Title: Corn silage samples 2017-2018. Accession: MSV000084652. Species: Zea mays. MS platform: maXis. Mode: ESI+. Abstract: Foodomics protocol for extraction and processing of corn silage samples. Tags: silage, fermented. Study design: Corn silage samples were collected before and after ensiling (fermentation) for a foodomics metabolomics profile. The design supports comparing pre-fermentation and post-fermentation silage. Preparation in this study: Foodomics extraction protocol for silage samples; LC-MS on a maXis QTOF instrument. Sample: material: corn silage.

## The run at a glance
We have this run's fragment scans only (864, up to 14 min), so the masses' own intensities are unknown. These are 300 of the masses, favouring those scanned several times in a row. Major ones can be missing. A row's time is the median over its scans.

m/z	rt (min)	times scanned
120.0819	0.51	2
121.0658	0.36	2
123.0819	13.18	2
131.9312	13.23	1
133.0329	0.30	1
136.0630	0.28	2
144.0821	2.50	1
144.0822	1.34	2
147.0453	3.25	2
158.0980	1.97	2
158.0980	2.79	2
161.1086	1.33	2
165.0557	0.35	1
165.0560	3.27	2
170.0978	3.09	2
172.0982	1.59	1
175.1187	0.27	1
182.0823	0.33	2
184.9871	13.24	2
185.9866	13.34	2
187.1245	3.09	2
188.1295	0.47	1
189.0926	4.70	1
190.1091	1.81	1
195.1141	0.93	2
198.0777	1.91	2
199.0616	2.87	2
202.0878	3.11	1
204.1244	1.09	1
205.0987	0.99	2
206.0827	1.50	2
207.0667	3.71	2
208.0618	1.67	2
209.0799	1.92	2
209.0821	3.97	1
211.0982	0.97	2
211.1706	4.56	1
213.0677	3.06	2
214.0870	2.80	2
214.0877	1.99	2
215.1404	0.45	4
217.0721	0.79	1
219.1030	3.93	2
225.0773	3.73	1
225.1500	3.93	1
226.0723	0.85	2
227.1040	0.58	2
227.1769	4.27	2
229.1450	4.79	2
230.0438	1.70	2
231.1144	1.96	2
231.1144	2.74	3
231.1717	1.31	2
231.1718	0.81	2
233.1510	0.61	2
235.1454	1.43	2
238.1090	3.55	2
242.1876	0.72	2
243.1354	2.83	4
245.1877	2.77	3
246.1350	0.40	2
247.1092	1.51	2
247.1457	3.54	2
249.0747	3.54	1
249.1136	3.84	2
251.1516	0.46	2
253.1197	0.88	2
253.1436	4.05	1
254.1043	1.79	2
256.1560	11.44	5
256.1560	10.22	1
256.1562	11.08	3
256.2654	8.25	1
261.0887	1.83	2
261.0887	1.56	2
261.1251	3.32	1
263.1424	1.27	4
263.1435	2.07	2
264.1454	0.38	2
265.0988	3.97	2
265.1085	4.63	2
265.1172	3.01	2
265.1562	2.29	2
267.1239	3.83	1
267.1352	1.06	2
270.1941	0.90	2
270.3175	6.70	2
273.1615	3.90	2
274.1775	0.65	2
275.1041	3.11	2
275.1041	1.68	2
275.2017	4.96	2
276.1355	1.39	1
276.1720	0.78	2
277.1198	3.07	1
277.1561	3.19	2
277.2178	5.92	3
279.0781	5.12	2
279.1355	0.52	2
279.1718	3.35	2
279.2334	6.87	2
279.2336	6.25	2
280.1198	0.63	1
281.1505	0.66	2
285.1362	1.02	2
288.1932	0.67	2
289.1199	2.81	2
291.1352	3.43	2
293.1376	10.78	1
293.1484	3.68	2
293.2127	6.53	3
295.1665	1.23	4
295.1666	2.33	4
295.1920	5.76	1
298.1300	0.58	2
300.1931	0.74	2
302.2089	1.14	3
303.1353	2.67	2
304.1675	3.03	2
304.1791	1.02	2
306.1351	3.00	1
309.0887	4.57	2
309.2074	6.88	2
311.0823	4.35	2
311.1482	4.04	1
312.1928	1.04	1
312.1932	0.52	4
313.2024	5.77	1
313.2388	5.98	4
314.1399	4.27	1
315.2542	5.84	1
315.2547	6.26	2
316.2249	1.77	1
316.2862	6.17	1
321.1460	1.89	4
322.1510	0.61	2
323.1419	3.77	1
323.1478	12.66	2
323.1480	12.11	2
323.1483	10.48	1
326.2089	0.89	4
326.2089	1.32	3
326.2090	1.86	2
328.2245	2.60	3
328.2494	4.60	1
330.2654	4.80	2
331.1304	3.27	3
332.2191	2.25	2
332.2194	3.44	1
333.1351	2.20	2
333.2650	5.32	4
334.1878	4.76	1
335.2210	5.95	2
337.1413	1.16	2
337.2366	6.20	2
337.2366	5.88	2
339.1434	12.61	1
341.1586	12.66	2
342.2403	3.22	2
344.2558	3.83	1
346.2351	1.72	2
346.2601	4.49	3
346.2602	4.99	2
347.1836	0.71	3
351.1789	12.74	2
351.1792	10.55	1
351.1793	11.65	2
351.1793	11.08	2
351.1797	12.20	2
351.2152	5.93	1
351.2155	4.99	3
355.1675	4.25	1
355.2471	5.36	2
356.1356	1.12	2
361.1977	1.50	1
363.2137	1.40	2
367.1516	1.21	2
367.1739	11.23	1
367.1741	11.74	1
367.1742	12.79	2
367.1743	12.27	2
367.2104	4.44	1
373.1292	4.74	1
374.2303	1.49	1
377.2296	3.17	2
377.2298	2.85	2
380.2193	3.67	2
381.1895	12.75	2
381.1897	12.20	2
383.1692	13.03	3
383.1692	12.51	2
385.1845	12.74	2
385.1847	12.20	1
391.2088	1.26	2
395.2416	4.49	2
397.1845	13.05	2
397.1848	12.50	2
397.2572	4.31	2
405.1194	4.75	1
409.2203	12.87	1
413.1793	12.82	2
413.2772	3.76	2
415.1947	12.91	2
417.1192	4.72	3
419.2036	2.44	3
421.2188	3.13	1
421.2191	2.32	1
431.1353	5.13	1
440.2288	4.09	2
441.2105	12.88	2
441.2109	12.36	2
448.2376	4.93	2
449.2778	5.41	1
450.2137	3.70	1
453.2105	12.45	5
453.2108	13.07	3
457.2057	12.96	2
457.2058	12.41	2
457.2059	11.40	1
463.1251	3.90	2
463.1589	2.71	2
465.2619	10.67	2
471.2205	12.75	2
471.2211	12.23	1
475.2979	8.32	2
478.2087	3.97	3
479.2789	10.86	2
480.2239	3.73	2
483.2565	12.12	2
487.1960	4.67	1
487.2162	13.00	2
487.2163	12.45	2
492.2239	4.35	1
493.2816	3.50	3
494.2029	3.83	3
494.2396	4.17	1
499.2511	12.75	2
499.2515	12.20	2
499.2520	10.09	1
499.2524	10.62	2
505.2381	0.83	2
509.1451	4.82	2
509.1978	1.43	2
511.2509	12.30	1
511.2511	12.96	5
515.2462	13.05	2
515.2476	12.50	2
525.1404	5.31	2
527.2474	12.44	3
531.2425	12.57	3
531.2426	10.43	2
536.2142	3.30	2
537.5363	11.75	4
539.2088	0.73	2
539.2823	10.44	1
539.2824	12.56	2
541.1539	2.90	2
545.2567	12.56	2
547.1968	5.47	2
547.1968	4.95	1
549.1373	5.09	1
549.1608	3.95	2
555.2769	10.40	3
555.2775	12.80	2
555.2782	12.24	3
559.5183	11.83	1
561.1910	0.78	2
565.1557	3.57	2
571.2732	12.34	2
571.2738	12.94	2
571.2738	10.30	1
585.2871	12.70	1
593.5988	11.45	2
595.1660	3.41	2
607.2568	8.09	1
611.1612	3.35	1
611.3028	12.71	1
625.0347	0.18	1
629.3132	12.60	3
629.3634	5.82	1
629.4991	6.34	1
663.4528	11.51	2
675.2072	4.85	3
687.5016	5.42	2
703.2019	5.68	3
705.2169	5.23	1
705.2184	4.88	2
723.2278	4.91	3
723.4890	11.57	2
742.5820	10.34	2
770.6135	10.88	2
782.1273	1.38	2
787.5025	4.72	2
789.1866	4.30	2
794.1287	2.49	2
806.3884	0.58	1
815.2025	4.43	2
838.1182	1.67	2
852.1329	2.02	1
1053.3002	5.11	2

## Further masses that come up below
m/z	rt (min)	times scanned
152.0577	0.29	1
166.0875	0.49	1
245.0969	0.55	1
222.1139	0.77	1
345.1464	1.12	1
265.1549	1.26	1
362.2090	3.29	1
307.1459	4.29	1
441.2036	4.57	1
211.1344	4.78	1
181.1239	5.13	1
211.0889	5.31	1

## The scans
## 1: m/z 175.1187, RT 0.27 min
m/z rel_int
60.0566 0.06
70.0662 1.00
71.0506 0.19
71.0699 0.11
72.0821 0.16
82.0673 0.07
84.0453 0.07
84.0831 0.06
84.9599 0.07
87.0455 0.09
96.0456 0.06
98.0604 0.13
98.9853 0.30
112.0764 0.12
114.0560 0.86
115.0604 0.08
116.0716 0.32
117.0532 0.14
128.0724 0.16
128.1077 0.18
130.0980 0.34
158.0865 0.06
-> [M+H]+ of C6H14N4O2; best candidate, uncertain: Arginine, NC(N)=NCCCC(N)C(=O)O. Likely class: Carboxylic acids and derivatives.
Annotated peaks: 70.0662 C4H8N+; 71.0506 C4H7O+; 72.0821 C4H10N+; 84.0453 C4H6NO+; 87.0455 C4H7O2+; 96.0456 C5H6NO+; 98.0604 C5H8NO+; 114.0560 C5H8NO2+; 116.0716 C5H10NO2+; 130.0980 C5H12N3O+
Possible structures for C6H14N4O2 [M+H]+ (probability): Arginine, NC(N)=NCCCC(N)C(=O)O: 62%; 2-amino-5-(hydrazinylmethylideneamino)pentanoic acid, NNC=NCCCC(N)C(=O)O: 8%; other: 30%

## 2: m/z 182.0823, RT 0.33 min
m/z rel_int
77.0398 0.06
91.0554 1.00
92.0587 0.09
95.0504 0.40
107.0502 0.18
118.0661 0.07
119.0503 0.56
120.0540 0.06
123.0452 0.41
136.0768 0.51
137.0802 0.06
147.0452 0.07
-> C9H11NO3, seen as [M+H]+. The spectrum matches Tyrosine, NC(Cc1ccc(O)cc1)C(=O)O (MSI level 2). Class: Organic acids and derivatives > Carboxylic acids and derivatives.
Annotated peaks: 77.0398 C6H5+ phenyl; 91.0554 C7H7+ benzyl/tropylium; 95.0504 C6H7O+ from *c1ccc(O)cc1; 107.0502 C7H7O+ hydroxybenzyl; 118.0661 C8H8N+; 119.0503 C8H7O+; 123.0452 C7H7O2+; 136.0768 C8H10NO+ tyrosine immonium; 147.0452 C9H7O2+

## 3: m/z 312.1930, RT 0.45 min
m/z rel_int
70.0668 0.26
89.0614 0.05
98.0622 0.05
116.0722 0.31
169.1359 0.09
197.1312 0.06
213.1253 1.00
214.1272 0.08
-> Level 3: C15H25N3O4 | [M+H]+ | Val-pro-pro or isomer | CC(C)C(N)C(=O)N1CCCC1C(=O)N1CCCC1C(=O)O.
Annotated peaks: 70.0668 C4H8N+; 116.0722 C5H10NO2+; 169.1359 C9H17N2O+; 197.1312 C10H17N2O2+; 213.1253 C10H17N2O3+

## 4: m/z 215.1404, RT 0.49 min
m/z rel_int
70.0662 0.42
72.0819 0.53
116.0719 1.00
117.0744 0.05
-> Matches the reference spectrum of Valylproline. Formula C10H18N2O3, ion [M+H]+, structure C1(C(=O)O)CCCN1C(=O)C(N)C(C)C.
Annotated peaks: 70.0662 C4H8N+ pyrrolinium (proline/pyrrolidine immonium); 72.0819 C4H10N+ valine immonium; 116.0719 C5H10NO2+ from *N1CCCC1C(=O)O

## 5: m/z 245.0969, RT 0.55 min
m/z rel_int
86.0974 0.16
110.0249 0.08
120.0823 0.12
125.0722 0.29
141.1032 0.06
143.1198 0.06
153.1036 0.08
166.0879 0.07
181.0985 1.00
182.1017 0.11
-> Tentatively Cyclo(L-Pro-OMet), C[S+]([O-])CCC1NC(=O)C2CCCN2C1=O or a related isomer (C10H16N2O3S, [M+H]+). Likely class: Carboxylic acids and derivatives.
Annotated peaks: 86.0974 C5H12N+; 110.0249 C5H4NO2+; 120.0823 C8H10N+; 125.0722 C6H9N2O+; 141.1032 C7H13N2O+; 143.1198 C7H15N2O+; 153.1036 C8H13N2O+; 166.0879 C9H12NO2+; 181.0985 C9H13N2O2+

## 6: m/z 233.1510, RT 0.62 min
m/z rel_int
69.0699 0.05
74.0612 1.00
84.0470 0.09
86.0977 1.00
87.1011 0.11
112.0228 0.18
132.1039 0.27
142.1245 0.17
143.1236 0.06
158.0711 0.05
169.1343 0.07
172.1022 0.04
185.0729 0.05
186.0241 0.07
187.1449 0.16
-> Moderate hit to Threonylleucine, C(C)(C)CC(NC(=O)C(N)C(C)O)C(=O)O; C10H20N2O4 as [M+H]+. The formula is firmer than the structure. The spectrum does not separate it from Thr-Ile (CCC(C)C(NC(=O)C(N)C(C)O)C(=O)O). (Organic acids and derivatives / Carboxylic acids and derivatives).
Annotated peaks: 69.0699 C5H9+; 74.0612 C3H8NO+; 86.0977 C5H12N+; 132.1039 C6H14NO2+; 142.1245 C8H16NO+; 169.1343 C9H17N2O+; 187.1449 C9H19N2O2+

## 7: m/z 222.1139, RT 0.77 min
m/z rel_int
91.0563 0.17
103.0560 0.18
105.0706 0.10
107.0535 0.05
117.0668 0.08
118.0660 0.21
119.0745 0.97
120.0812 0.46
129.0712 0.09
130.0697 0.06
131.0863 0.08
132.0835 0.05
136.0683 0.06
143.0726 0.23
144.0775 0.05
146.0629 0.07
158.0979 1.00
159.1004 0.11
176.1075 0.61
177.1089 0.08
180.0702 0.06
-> [M+H]+ of C12H15NO3; best candidate, uncertain: 2-(2-oxopropylamino)-3-phenylpropanoic acid, CC(=O)CNC(Cc1ccccc1)C(=O)O. Likely class: Carboxylic acids and derivatives.
Annotated peaks: 103.0560 C8H7+; 105.0706 C8H9+; 118.0660 C8H8N+; 119.0745 C8H9N+•; 120.0812 C8H10N+; 129.0712 C10H9+; 131.0863 C10H11+; 143.0726 C7H11O3+; 158.0979 C11H12N+; 176.1075 C11H14NO+
Possible structures for C12H15NO3 [M+H]+ (probability): 2-(2-oxopropylamino)-3-phenylpropanoic acid, CC(=O)CNC(Cc1ccccc1)C(=O)O: 61%; other: 39%

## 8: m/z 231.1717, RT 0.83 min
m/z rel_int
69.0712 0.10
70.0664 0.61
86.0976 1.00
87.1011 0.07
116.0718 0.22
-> Tentatively H-Ile-Val-OH, CCC(C)C(N)C(=O)NC(C(=O)O)C(C)C or a related isomer (C11H22N2O3, [M+H]+). Likely class: Carboxylic acids and derivatives.
Annotated peaks: 69.0712 C5H9+; 70.0664 C4H8N+; 86.0976 C5H12N+; 116.0718 C5H10NO2+
Possible structures for C11H22N2O3 [M+H]+ (probability): H-Ile-Val-OH, CCC(C)C(N)C(=O)NC(C(=O)O)C(C)C: 11%; Leucylvaline, CC(C)CC(N)C(=O)NC(C(=O)O)C(C)C: 9%; other: 80%

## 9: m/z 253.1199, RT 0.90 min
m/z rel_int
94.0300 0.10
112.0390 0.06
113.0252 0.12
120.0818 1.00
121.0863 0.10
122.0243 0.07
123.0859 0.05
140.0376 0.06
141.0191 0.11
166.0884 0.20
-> [M+H]+ of C12H16N2O4; probably Ser-phe, NC(CO)C(=O)NC(Cc1ccccc1)C(=O)O or a near isomer. Likely class: Carboxylic acids and derivatives.
Annotated peaks: 94.0300 C5H4NO+; 113.0252 C5H5O3+; 120.0818 C8H10N+; 122.0243 C6H4NO2+; 141.0191 C6H5O4+; 166.0884 C9H12NO2+

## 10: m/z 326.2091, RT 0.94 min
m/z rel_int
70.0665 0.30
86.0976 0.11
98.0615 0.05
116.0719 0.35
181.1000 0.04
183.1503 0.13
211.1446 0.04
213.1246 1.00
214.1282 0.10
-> Tentatively Ile-Pro-Pro, CCC(C)C(N)C(=O)N1CCCC1C(=O)N1CCCC1C(=O)O or a related isomer (C16H27N3O4, [M+H]+). Likely class: Polypeptides.
Annotated peaks: 70.0665 C4H8N+; 86.0976 C5H12N+; 98.0615 C5H8NO+; 116.0719 C5H10NO2+; 181.1000 C9H13N2O2+; 183.1503 C10H19N2O+; 211.1446 C11H19N2O2+; 213.1246 C10H17N2O3+
Possible structures for C16H27N3O4 [M+H]+ (probability): Ile-Pro-Pro, CCC(C)C(N)C(=O)N1CCCC1C(=O)N1CCCC1C(=O)O: 34%; Leu-Pro-Pro, CC(C)CC(N)C(=O)N1CCCC1C(=O)N1CCCC1C(=O)O: 30%; other: 36%

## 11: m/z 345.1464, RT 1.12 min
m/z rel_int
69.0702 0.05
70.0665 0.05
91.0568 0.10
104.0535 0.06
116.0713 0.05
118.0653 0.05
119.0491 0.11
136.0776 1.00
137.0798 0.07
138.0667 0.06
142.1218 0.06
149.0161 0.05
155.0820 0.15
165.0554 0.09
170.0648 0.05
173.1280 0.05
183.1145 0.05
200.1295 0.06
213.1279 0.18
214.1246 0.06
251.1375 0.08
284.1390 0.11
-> [M+H]+ of C18H20N2O5; probably Tyr-Tyr, NC(Cc1ccc(O)cc1)C(=O)NC(Cc1ccc(O)cc1)C(=O)O or a near isomer. Likely class: Carboxylic acids and derivatives.
Annotated peaks: 69.0702 C5H9+; 70.0665 C4H8N+; 116.0713 C5H10NO2+; 118.0653 C8H8N+; 119.0491 C8H7O+; 136.0776 C8H10NO+; 155.0820 C7H11N2O2+; 165.0554 C9H9O3+; 183.1145 C9H15N2O2+; 213.1279 C15H17O+; 214.1246 C14H16NO+
Possible structures for C18H20N2O5 [M+H]+ (probability): Tyr-Tyr, NC(Cc1ccc(O)cc1)C(=O)NC(Cc1ccc(O)cc1)C(=O)O: 37%; other: 63%

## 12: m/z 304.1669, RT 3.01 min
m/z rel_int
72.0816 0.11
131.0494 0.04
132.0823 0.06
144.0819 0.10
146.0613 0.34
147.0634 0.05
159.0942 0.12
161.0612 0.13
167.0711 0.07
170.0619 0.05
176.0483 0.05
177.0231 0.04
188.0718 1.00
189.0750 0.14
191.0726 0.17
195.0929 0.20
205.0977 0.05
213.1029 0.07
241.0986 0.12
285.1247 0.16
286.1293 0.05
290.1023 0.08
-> [M+H]+ of C16H21N3O3; probably Val-trp, CC(C)C(N)C(=O)NC(Cc1c[nH]c2ccccc12)C(=O)O or a near isomer.
Annotated peaks: 72.0816 C4H10N+; 131.0494 C9H7O+; 132.0823 C9H10N+; 144.0819 C10H10N+; 146.0613 C9H8NO+; 159.0942 C10H11N2+; 161.0612 C10H9O2+; 167.0711 C9H11O3+; 170.0619 C11H8NO+; 188.0718 C11H10NO2+; 191.0726 C11H11O3+; 195.0929 C13H11N2+; 205.0977 C11H13N2O2+; 213.1029 C13H13N2O+; 241.0986 C14H13N2O2+
Possible structures (probability): Val-trp, CC(C)C(N)C(=O)NC(Cc1c[nH]c2ccccc12)C(=O)O as [M+H]+: 37%; 2-(2-aminopentanoylamino)-3-(1H-indol-3-yl)propanoic acid, CCCC(N)C(=O)NC(Cc1c[nH]c2ccccc12)C(=O)O as [M+H]+: 16%; 3-(1H-indol-3-yl)-2-(pent-4-enoylamino)propanoic acid, C=CCCC(=O)NC(Cc1c[nH]c2ccccc12)C(=O)O as [M+NH4]+: 4%; other: 43%

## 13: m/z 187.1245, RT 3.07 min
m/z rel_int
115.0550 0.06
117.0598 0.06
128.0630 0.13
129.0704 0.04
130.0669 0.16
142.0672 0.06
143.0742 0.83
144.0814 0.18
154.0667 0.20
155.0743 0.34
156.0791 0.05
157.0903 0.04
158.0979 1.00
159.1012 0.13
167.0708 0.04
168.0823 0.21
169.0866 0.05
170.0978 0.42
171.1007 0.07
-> [M+H]+ of C12H14N2; best candidate, uncertain: Tetrahydroharman, CC1NCCc2c1[nH]c1ccccc21.
Annotated peaks: 115.0550 C9H7+; 128.0630 C10H8+•; 129.0704 C10H9+; 130.0669 C9H8N+; 142.0672 C10H8N+; 143.0742 C10H9N+•; 144.0814 C10H10N+; 155.0743 C11H9N+•; 158.0979 C11H12N+; 170.0978 C12H12N+
Possible structures for C12H14N2 [M+H]+ (probability): Tetrahydroharman, CC1NCCc2c1[nH]c1ccccc21: 63%; 1-methyl-2,3,4,5-tetrahydro-1H-pyrido[4,3-b]indole, CC1NCCc2[nH]c3ccccc3c21: 6%; other: 31%

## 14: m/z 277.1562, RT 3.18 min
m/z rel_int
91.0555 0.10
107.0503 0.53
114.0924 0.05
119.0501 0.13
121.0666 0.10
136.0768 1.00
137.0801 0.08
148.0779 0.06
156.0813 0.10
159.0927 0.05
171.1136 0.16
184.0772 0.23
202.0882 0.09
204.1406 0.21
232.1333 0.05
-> Level 3: C15H20N2O3 | [M+H]+ | Cyclo(Tyr-Leu) or isomer | c1(O)ccc(CC2NC(=O)C(CC(C)C)NC2=O)cc1.
Annotated peaks: 91.0555 C7H7+; 107.0503 C7H7O+; 114.0924 C6H12NO+; 119.0501 C8H7O+; 121.0666 C8H9O+; 136.0768 C8H10NO+; 148.0779 C9H10NO+; 171.1136 C8H15N2O2+; 204.1406 C13H18NO+

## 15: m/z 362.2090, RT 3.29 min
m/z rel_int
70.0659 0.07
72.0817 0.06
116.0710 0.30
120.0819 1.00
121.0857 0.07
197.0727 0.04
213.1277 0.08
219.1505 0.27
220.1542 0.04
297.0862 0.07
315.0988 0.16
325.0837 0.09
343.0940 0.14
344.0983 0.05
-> Tentatively Phe-Val-Pro, CC(C)C(NC(=O)C(N)Cc1ccccc1)C(=O)N1CCCC1C(=O)O or a related isomer (C19H27N3O4, [M+H]+). Likely class: Carboxylic acids and derivatives.
Annotated peaks: 70.0659 C4H8N+; 72.0817 C4H10N+; 116.0710 C5H10NO2+; 120.0819 C8H10N+; 197.0727 C12H9N2O+; 219.1505 C13H19N2O+

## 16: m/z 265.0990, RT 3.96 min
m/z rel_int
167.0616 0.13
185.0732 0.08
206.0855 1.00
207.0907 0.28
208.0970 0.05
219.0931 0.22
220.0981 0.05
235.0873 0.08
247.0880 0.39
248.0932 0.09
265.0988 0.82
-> Likely Perlolyrine, OCc1ccc(-c2nccc3c2[nH]c2ccccc23)o1 (C16H12N2O2, [M+H]+).
Annotated peaks: 167.0616 C11H7N2+ from *c1nccc2c1[nH]c1ccccc12; 185.0732 C11H9N2O+; 206.0855 C14H10N2+•; 219.0931 C15H11N2+; 235.0873 C15H11N2O+; 247.0880 C16H11N2O+; 265.0988 precursor
Possible structures for C16H12N2O2 [M+H]+ (probability): Perlolyrine, OCc1ccc(-c2nccc3c2[nH]c2ccccc23)o1: 74%; other: 26%

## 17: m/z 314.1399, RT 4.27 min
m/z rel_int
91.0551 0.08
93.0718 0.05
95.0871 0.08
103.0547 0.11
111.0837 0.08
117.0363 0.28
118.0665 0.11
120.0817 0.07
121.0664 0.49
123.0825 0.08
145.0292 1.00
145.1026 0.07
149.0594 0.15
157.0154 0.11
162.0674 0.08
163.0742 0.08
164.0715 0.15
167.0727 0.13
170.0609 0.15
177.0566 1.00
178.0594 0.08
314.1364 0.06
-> Level 3: C18H19NO4 | [M+H]+ | feruloyltyramine or isomer | c1cc(O)c(OC)cc1C=CC(=O)NCCc1ccc(O)cc1. Compound class: Benzenoids > Phenols.
Annotated peaks: 91.0551 C7H7+; 93.0718 C7H9+; 103.0547 C8H7+; 121.0664 C8H9O+; 145.0292 C9H5O2+; 177.0566 C10H9O3+

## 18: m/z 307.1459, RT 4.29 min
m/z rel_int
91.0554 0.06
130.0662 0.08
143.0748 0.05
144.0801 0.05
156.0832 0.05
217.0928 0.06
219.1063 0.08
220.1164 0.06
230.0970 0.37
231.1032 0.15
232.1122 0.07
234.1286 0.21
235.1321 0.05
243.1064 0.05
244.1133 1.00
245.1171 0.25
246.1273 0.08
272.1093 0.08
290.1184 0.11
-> [M+H]+ of C19H18N2O2; best candidate, uncertain: O=C(O)C1Cc2c([nH]c3ccccc23)C(Cc2ccccc2)N1.
Annotated peaks: 91.0554 C7H7+; 130.0662 C9H8N+; 156.0832 C11H10N+; 230.0970 C17H12N+; 234.1286 C17H16N+; 244.1133 C18H14N+; 272.1093 C19H14NO+; 290.1184 C19H16NO2+
Possible structures for C19H18N2O2 [M+H]+ (probability): O=C(O)C1Cc2c([nH]c3ccccc23)C(Cc2ccccc2)N1: 67%; other: 33%

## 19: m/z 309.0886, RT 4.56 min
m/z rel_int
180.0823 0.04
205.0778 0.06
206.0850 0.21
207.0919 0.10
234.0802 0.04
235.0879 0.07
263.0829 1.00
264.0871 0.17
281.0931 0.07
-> Likely Flazin, O=C(O)c1cc2c([nH]c3ccccc32)c(-c2ccc(CO)o2)n1 (C17H12N2O4, [M+H]+). Likely class: Harmala alkaloids.
Annotated peaks: 180.0823 C13H10N+; 205.0778 C14H9N2+; 206.0850 C14H10N2+•; 235.0879 C15H11N2O+; 263.0829 C16H11N2O2+; 281.0931 C16H13N2O3+
Possible structures for C17H12N2O4 [M+H]+ (probability): Flazin, O=C(O)c1cc2c([nH]c3ccccc32)c(-c2ccc(CO)o2)n1: 81%; other: 19%

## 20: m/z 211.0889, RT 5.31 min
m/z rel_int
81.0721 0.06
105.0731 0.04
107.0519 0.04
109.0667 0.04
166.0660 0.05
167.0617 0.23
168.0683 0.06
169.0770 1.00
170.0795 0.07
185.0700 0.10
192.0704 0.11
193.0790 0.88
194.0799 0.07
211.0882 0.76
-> [M+H]+ of C13H10N2O; best candidate, uncertain: 1-acetyl beta carboline, CC(=O)c1nccc2c1[nH]c1ccccc12.
Annotated peaks: 166.0660 C12H8N+; 167.0617 C11H7N2+; 169.0770 C11H9N2+; 192.0704 C13H8N2+•; 193.0790 C13H9N2+; 211.0882 precursor
Possible structures for C13H10N2O [M+H]+ (probability): 1-acetyl beta carboline, CC(=O)c1nccc2c1[nH]c1ccccc12: 55%; 1-(9H-pyrido[3,4-b]indol-3-yl)ethanone, CC(=O)c1cc2c(cn1)[nH]c1ccccc12: 4%; other: 41%

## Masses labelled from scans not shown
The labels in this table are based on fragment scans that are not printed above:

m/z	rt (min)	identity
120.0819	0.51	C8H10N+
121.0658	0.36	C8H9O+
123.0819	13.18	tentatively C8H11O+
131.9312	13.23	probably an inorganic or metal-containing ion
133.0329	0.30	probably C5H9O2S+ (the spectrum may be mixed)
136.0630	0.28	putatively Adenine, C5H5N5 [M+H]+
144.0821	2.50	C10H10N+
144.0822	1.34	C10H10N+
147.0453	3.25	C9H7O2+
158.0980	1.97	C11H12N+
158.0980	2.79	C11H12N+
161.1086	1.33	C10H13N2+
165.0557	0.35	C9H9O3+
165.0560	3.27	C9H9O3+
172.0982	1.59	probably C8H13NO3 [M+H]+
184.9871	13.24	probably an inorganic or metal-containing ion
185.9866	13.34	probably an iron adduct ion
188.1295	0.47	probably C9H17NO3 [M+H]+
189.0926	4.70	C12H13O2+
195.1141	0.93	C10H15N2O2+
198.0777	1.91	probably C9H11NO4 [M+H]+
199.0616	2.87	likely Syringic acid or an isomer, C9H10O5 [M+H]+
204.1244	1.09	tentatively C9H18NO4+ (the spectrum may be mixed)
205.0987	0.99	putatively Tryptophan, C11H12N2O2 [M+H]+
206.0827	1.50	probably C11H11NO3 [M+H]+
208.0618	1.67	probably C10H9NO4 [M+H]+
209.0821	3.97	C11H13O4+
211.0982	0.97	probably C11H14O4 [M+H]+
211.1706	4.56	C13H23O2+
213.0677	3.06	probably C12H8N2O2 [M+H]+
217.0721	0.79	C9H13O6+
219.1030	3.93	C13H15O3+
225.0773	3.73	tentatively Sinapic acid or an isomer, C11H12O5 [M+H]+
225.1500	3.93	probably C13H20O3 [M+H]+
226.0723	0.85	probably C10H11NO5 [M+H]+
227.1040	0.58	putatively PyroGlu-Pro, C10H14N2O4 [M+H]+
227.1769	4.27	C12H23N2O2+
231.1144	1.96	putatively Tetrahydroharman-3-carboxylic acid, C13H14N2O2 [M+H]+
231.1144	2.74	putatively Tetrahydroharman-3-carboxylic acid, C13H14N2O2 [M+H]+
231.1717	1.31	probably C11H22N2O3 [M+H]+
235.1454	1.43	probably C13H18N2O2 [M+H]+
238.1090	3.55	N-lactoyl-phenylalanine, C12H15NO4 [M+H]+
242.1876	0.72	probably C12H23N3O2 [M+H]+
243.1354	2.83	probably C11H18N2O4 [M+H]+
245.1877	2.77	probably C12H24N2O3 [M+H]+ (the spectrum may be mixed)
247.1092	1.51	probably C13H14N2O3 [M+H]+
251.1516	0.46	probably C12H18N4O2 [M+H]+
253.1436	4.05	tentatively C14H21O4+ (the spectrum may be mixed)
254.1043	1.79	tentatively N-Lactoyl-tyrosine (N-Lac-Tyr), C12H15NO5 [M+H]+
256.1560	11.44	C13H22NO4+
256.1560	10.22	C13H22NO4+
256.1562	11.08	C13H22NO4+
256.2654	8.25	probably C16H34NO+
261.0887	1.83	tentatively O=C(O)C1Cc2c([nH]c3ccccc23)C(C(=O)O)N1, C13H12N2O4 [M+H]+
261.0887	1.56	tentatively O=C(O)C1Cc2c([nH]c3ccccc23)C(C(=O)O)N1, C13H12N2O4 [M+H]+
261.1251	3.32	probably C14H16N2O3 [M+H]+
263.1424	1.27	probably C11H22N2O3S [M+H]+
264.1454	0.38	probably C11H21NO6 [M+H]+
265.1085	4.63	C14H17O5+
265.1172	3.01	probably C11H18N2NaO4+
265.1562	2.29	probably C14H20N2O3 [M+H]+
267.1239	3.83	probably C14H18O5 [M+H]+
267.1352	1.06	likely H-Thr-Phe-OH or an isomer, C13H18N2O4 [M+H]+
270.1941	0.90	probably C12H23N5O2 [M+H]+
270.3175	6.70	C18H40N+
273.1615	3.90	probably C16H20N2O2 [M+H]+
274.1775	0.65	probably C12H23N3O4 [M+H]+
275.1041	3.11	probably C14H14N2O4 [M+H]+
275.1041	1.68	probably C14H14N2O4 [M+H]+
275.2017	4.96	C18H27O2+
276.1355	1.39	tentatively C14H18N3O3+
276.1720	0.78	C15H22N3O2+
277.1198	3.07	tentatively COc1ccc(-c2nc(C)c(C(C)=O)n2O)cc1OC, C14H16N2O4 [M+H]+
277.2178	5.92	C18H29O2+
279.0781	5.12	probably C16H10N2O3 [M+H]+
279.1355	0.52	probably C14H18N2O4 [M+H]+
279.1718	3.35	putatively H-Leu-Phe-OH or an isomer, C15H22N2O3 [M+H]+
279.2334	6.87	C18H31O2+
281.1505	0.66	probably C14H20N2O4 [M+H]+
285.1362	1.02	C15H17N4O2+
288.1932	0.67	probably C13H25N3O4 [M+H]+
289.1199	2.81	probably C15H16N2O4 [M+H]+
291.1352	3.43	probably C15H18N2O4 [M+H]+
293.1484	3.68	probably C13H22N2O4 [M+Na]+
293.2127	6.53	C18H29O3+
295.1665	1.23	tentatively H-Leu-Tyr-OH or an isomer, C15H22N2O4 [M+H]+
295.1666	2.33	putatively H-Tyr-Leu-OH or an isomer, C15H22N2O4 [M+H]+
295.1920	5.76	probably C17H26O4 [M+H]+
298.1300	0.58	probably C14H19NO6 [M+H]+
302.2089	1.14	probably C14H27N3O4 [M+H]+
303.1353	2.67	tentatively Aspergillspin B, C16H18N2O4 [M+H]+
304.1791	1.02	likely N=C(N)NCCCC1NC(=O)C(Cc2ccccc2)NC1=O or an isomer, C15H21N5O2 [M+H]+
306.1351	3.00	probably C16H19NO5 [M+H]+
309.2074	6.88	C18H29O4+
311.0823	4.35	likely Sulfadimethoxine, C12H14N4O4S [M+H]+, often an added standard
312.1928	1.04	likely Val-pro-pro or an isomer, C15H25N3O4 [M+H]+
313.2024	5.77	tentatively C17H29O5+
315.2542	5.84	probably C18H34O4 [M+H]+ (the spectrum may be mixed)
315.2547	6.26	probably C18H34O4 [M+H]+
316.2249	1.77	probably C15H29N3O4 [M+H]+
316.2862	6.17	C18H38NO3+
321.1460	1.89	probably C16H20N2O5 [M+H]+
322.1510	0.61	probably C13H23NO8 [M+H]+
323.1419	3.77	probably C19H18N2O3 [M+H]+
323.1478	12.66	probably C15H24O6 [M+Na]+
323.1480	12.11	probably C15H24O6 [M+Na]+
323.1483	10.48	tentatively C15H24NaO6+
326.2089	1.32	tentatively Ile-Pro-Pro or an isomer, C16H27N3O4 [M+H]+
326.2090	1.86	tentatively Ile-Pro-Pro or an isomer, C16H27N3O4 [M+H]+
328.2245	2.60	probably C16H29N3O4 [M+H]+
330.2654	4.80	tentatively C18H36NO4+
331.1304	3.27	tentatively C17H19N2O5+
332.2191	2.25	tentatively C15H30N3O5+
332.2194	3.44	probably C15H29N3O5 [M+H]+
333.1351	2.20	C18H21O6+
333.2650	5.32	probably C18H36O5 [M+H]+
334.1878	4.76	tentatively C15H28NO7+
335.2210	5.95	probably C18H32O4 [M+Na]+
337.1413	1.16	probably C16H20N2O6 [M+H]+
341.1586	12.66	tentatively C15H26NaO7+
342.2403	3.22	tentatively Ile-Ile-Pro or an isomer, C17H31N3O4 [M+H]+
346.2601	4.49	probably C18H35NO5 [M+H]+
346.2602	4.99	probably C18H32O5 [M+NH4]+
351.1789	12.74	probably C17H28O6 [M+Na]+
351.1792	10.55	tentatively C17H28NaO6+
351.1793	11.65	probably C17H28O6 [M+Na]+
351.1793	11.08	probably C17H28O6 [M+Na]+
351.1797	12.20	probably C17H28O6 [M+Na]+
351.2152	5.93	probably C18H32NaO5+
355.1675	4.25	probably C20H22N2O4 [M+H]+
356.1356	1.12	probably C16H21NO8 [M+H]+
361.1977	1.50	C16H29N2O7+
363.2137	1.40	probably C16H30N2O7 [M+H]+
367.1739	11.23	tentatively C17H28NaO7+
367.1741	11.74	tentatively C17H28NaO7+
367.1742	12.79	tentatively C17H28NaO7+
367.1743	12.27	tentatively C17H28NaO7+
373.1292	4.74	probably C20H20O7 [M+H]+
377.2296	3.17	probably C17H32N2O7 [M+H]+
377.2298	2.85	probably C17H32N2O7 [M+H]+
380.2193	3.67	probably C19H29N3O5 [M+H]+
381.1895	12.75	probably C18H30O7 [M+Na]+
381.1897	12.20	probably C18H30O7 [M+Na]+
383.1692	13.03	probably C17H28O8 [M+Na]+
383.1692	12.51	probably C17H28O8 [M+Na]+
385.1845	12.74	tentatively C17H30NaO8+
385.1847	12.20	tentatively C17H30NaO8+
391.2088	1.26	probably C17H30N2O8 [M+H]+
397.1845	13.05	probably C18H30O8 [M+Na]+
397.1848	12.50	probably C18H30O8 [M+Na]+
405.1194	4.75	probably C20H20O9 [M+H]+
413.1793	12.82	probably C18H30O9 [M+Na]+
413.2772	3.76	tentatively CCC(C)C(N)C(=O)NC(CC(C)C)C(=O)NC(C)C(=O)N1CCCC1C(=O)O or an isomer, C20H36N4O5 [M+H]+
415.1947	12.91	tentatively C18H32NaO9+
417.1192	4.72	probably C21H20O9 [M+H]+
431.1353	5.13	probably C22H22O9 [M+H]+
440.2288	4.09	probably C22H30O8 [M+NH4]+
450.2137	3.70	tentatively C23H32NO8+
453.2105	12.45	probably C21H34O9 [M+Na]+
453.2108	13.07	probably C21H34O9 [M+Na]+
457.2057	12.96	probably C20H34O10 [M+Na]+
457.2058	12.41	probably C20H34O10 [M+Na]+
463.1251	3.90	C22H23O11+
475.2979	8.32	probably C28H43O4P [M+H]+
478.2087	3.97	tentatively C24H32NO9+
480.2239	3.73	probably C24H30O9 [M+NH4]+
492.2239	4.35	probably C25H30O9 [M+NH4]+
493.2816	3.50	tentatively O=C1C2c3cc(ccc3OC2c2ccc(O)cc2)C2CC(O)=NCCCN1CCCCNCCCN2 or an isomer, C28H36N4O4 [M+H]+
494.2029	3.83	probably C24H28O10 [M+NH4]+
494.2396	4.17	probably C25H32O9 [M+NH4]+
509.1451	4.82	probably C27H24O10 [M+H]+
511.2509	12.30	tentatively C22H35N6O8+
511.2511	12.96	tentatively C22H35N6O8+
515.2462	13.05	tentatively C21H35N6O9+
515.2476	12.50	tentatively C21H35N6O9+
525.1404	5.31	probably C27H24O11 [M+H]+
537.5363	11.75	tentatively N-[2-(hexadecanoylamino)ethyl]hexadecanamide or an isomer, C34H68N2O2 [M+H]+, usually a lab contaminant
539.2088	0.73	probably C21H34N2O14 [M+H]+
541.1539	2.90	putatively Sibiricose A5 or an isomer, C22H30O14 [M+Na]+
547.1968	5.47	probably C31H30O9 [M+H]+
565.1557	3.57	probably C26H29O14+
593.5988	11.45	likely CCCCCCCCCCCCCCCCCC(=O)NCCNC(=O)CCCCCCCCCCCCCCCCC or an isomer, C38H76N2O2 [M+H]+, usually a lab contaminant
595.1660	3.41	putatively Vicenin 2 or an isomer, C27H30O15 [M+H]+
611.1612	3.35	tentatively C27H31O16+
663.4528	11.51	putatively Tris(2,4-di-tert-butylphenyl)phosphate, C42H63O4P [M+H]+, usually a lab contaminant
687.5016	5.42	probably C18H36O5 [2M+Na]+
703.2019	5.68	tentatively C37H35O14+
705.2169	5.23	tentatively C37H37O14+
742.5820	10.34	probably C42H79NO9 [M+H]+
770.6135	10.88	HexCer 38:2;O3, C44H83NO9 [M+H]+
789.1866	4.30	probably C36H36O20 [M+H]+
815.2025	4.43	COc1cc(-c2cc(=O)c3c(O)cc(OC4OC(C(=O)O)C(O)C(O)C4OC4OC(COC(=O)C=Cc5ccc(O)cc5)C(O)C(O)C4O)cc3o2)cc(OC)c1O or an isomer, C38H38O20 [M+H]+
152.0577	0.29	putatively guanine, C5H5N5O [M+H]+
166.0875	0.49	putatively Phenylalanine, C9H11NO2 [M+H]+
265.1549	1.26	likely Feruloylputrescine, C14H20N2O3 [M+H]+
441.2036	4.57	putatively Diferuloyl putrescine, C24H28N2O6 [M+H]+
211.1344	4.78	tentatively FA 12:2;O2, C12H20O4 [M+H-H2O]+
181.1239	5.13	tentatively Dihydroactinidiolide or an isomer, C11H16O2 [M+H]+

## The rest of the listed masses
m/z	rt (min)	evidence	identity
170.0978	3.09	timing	probably [M+H-NH3]+ of the molecule that gives 187.1245 (tentatively Tetrahydroharman)
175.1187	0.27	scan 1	tentatively Arginine, C6H14N4O2 [M+H]+
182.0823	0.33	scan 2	putatively Tyrosine, C9H11NO3 [M+H]+
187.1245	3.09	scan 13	tentatively Tetrahydroharman, C12H14N2 [M+H]+
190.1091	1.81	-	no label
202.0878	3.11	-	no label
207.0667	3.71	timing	probably [M+H-H2O]+ of the molecule that gives 225.0773 (tentatively Sinapic acid or an isomer)
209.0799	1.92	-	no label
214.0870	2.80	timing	probably [M+H-NH3]+ of the molecule that gives 231.1144 (putatively Tetrahydroharman-3-carboxylic acid)
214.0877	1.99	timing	probably [M+H-NH3]+ of the molecule that gives 231.1144 (putatively Tetrahydroharman-3-carboxylic acid)
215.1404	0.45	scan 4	putatively Valylproline, C10H18N2O3 [M+H]+
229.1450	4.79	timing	probably [M+H]+ of the molecule that gives 211.1344 (tentatively FA 12:2;O2)
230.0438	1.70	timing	probably [M+Na]+ of the molecule that gives 208.0618 (C10H9NO4)
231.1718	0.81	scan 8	tentatively H-Ile-Val-OH or an isomer, C11H22N2O3 [M+H]+
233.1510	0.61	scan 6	tentatively Threonylleucine or an isomer, C10H20N2O4 [M+H]+
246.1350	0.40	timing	probably [M+H-H2O]+ of the molecule that gives 264.1454 (C11H21NO6)
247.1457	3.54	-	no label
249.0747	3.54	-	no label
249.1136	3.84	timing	probably [M+H-H2O]+ of the molecule that gives 267.1239 (C14H18O5)
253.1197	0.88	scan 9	likely Ser-phe or an isomer, C12H16N2O4 [M+H]+
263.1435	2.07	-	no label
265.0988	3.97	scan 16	likely Perlolyrine, C16H12N2O2 [M+H]+
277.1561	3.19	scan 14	tentatively Cyclo(Tyr-Leu) or an isomer, C15H20N2O3 [M+H]+
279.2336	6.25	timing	probably [M+H-2H2O]+ of the molecule that gives 315.2547 (C18H34O4)
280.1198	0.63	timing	probably [M+H-H2O]+ of the molecule that gives 298.1300 (C14H19NO6)
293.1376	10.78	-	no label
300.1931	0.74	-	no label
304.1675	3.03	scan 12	likely Val-trp or an isomer, C16H21N3O3 [M+H]+
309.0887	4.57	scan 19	likely Flazin, C17H12N2O4 [M+H]+
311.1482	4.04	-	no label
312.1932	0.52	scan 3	tentatively Val-pro-pro or an isomer, C15H25N3O4 [M+H]+
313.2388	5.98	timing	probably [M+H]+ of the molecule that gives 335.2210 (C18H32O4)
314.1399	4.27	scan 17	tentatively feruloyltyramine or an isomer, C18H19NO4 [M+H]+
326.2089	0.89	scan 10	tentatively Ile-Pro-Pro or an isomer, C16H27N3O4 [M+H]+
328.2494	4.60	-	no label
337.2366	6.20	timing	probably [M+Na]+ of the molecule that gives 315.2547 (C18H34O4)
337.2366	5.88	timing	probably [M+Na]+ of the molecule that gives 315.2542 (C18H34O4)
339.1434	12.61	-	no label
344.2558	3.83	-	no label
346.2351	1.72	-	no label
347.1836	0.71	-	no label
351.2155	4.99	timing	probably [M+Na]+ of the molecule that gives 346.2602 (C18H32O5)
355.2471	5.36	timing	probably [M+Na]+ of the molecule that gives 333.2650 (C18H36O5)
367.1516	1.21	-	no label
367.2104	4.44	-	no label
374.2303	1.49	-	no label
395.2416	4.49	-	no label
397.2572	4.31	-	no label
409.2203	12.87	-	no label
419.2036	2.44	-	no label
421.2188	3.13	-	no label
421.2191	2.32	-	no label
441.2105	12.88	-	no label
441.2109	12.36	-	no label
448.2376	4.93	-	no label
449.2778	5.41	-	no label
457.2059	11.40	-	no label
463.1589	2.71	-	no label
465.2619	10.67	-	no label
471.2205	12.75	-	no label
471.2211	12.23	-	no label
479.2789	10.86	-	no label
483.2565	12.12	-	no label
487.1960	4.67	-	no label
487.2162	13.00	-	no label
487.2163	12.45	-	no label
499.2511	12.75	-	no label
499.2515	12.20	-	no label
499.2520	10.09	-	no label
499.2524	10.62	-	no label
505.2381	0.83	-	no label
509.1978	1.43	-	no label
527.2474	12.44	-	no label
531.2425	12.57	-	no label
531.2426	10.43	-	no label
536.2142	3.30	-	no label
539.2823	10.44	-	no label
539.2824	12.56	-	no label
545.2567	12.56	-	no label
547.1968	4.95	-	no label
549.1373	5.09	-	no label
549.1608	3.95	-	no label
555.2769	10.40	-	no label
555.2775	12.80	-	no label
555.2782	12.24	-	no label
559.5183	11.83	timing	probably [M+Na]+ of the molecule that gives 537.5363 (tentatively N-[2-(hexadecanoylamino)ethyl]hexadecanamide or an isomer), usually a lab contaminant
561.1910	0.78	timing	probably [M+Na]+ of the molecule that gives 539.2088 (C21H34N2O14)
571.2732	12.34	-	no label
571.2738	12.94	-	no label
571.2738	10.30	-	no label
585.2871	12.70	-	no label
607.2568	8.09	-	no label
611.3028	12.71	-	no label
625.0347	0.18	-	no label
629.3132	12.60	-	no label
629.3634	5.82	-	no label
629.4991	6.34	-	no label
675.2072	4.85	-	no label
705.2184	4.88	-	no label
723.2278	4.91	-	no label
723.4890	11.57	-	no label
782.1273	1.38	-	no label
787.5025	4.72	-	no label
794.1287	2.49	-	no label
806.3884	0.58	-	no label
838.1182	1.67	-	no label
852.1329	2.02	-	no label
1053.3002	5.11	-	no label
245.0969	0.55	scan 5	tentatively Cyclo(L-Pro-OMet) or an isomer, C10H16N2O3S [M+H]+
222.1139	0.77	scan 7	tentatively 2-(2-oxopropylamino)-3-phenylpropanoic acid, C12H15NO3 [M+H]+
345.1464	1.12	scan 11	likely Tyr-Tyr or an isomer, C18H20N2O5 [M+H]+
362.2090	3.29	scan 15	tentatively Phe-Val-Pro or an isomer, C19H27N3O4 [M+H]+
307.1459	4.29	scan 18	tentatively O=C(O)C1Cc2c([nH]c3ccccc23)C(Cc2ccccc2)N1, C19H18N2O2 [M+H]+
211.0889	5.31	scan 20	tentatively 1-acetyl beta carboline, C13H10N2O [M+H]+

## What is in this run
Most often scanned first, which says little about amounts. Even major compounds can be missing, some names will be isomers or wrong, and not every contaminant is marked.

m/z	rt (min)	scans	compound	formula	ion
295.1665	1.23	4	tentatively H-Leu-Tyr-OH or an isomer	C15H22N2O4	[M+H]+
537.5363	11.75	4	tentatively N-[2-(hexadecanoylamino)ethyl]hexadecanamide or an isomer, usually a lab contaminant	C34H68N2O2	[M+H]+
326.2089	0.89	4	tentatively Ile-Pro-Pro or an isomer	C16H27N3O4	[M+H]+
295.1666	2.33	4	putatively H-Tyr-Leu-OH or an isomer	C15H22N2O4	[M+H]+
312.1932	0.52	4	tentatively Val-pro-pro or an isomer	C15H25N3O4	[M+H]+
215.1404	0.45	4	putatively Valylproline	C10H18N2O3	[M+H]+
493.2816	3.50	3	tentatively O=C1C2c3cc(ccc3OC2c2ccc(O)cc2)C2CC(O)=NCCCN1CCCCNCCCN2 or an isomer	C28H36N4O4	[M+H]+
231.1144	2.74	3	putatively Tetrahydroharman-3-carboxylic acid	C13H14N2O2	[M+H]+
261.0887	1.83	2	tentatively O=C(O)C1Cc2c([nH]c3ccccc23)C(C(=O)O)N1	C13H12N2O4	[M+H]+
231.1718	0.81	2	tentatively H-Ile-Val-OH or an isomer	C11H22N2O3	[M+H]+
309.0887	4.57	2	likely Flazin	C17H12N2O4	[M+H]+
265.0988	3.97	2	likely Perlolyrine	C16H12N2O2	[M+H]+
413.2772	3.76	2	tentatively CCC(C)C(N)C(=O)NC(CC(C)C)C(=O)NC(C)C(=O)N1CCCC1C(=O)O or an isomer	C20H36N4O5	[M+H]+
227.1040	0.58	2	putatively PyroGlu-Pro	C10H14N2O4	[M+H]+
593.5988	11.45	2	likely CCCCCCCCCCCCCCCCCC(=O)NCCNC(=O)CCCCCCCCCCCCCCCCC or an isomer, usually a lab contaminant	C38H76N2O2	[M+H]+
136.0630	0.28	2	putatively Adenine	C5H5N5	[M+H]+
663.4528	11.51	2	putatively Tris(2,4-di-tert-butylphenyl)phosphate, usually a lab contaminant	C42H63O4P	[M+H]+
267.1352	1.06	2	likely H-Thr-Phe-OH or an isomer	C13H18N2O4	[M+H]+
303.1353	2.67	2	tentatively Aspergillspin B	C16H18N2O4	[M+H]+
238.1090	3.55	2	N-lactoyl-phenylalanine	C12H15NO4	[M+H]+
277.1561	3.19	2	tentatively Cyclo(Tyr-Leu) or an isomer	C15H20N2O3	[M+H]+
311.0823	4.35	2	likely Sulfadimethoxine, often an added standard	C12H14N4O4S	[M+H]+
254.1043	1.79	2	tentatively N-Lactoyl-tyrosine (N-Lac-Tyr)	C12H15NO5	[M+H]+
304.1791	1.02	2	likely N=C(N)NCCCC1NC(=O)C(Cc2ccccc2)NC1=O or an isomer	C15H21N5O2	[M+H]+
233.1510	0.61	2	tentatively Threonylleucine or an isomer	C10H20N2O4	[M+H]+
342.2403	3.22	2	tentatively Ile-Ile-Pro or an isomer	C17H31N3O4	[M+H]+
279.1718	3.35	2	putatively H-Leu-Phe-OH or an isomer	C15H22N2O3	[M+H]+
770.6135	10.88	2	HexCer 38:2;O3	C44H83NO9	[M+H]+
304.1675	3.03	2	likely Val-trp or an isomer	C16H21N3O3	[M+H]+
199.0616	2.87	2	likely Syringic acid or an isomer	C9H10O5	[M+H]+
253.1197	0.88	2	likely Ser-phe or an isomer	C12H16N2O4	[M+H]+
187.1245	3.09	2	tentatively Tetrahydroharman	C12H14N2	[M+H]+
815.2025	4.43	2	COc1cc(-c2cc(=O)c3c(O)cc(OC4OC(C(=O)O)C(O)C(O)C4OC4OC(COC(=O)C=Cc5ccc(O)cc5)C(O)C(O)C4O)cc3o2)cc(OC)c1O or an isomer	C38H38O20	[M+H]+
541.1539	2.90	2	putatively Sibiricose A5 or an isomer	C22H30O14	[M+Na]+
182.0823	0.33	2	putatively Tyrosine	C9H11NO3	[M+H]+
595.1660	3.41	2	putatively Vicenin 2 or an isomer	C27H30O15	[M+H]+
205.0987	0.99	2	putatively Tryptophan	C11H12N2O2	[M+H]+
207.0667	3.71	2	tentatively Sinapic acid or an isomer	C11H12O5	probably [M+H-H2O]+
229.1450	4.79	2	tentatively FA 12:2;O2	C12H20O4	probably [M+H]+
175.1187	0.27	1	tentatively Arginine	C6H14N4O2	[M+H]+
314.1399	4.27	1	tentatively feruloyltyramine or an isomer	C18H19NO4	[M+H]+
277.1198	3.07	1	tentatively COc1ccc(-c2nc(C)c(C(C)=O)n2O)cc1OC	C14H16N2O4	[M+H]+
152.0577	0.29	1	putatively guanine	C5H5N5O	[M+H]+
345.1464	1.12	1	likely Tyr-Tyr or an isomer	C18H20N2O5	[M+H]+
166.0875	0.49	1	putatively Phenylalanine	C9H11NO2	[M+H]+
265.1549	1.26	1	likely Feruloylputrescine	C14H20N2O3	[M+H]+
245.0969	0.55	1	tentatively Cyclo(L-Pro-OMet) or an isomer	C10H16N2O3S	[M+H]+
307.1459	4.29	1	tentatively O=C(O)C1Cc2c([nH]c3ccccc23)C(Cc2ccccc2)N1	C19H18N2O2	[M+H]+
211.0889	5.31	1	tentatively 1-acetyl beta carboline	C13H10N2O	[M+H]+
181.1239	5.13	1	tentatively Dihydroactinidiolide or an isomer	C11H16O2	[M+H]+
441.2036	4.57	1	putatively Diferuloyl putrescine	C24H28N2O6	[M+H]+
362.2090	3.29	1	tentatively Phe-Val-Pro or an isomer	C19H27N3O4	[M+H]+
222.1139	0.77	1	tentatively 2-(2-oxopropylamino)-3-phenylpropanoic acid	C12H15NO3	[M+H]+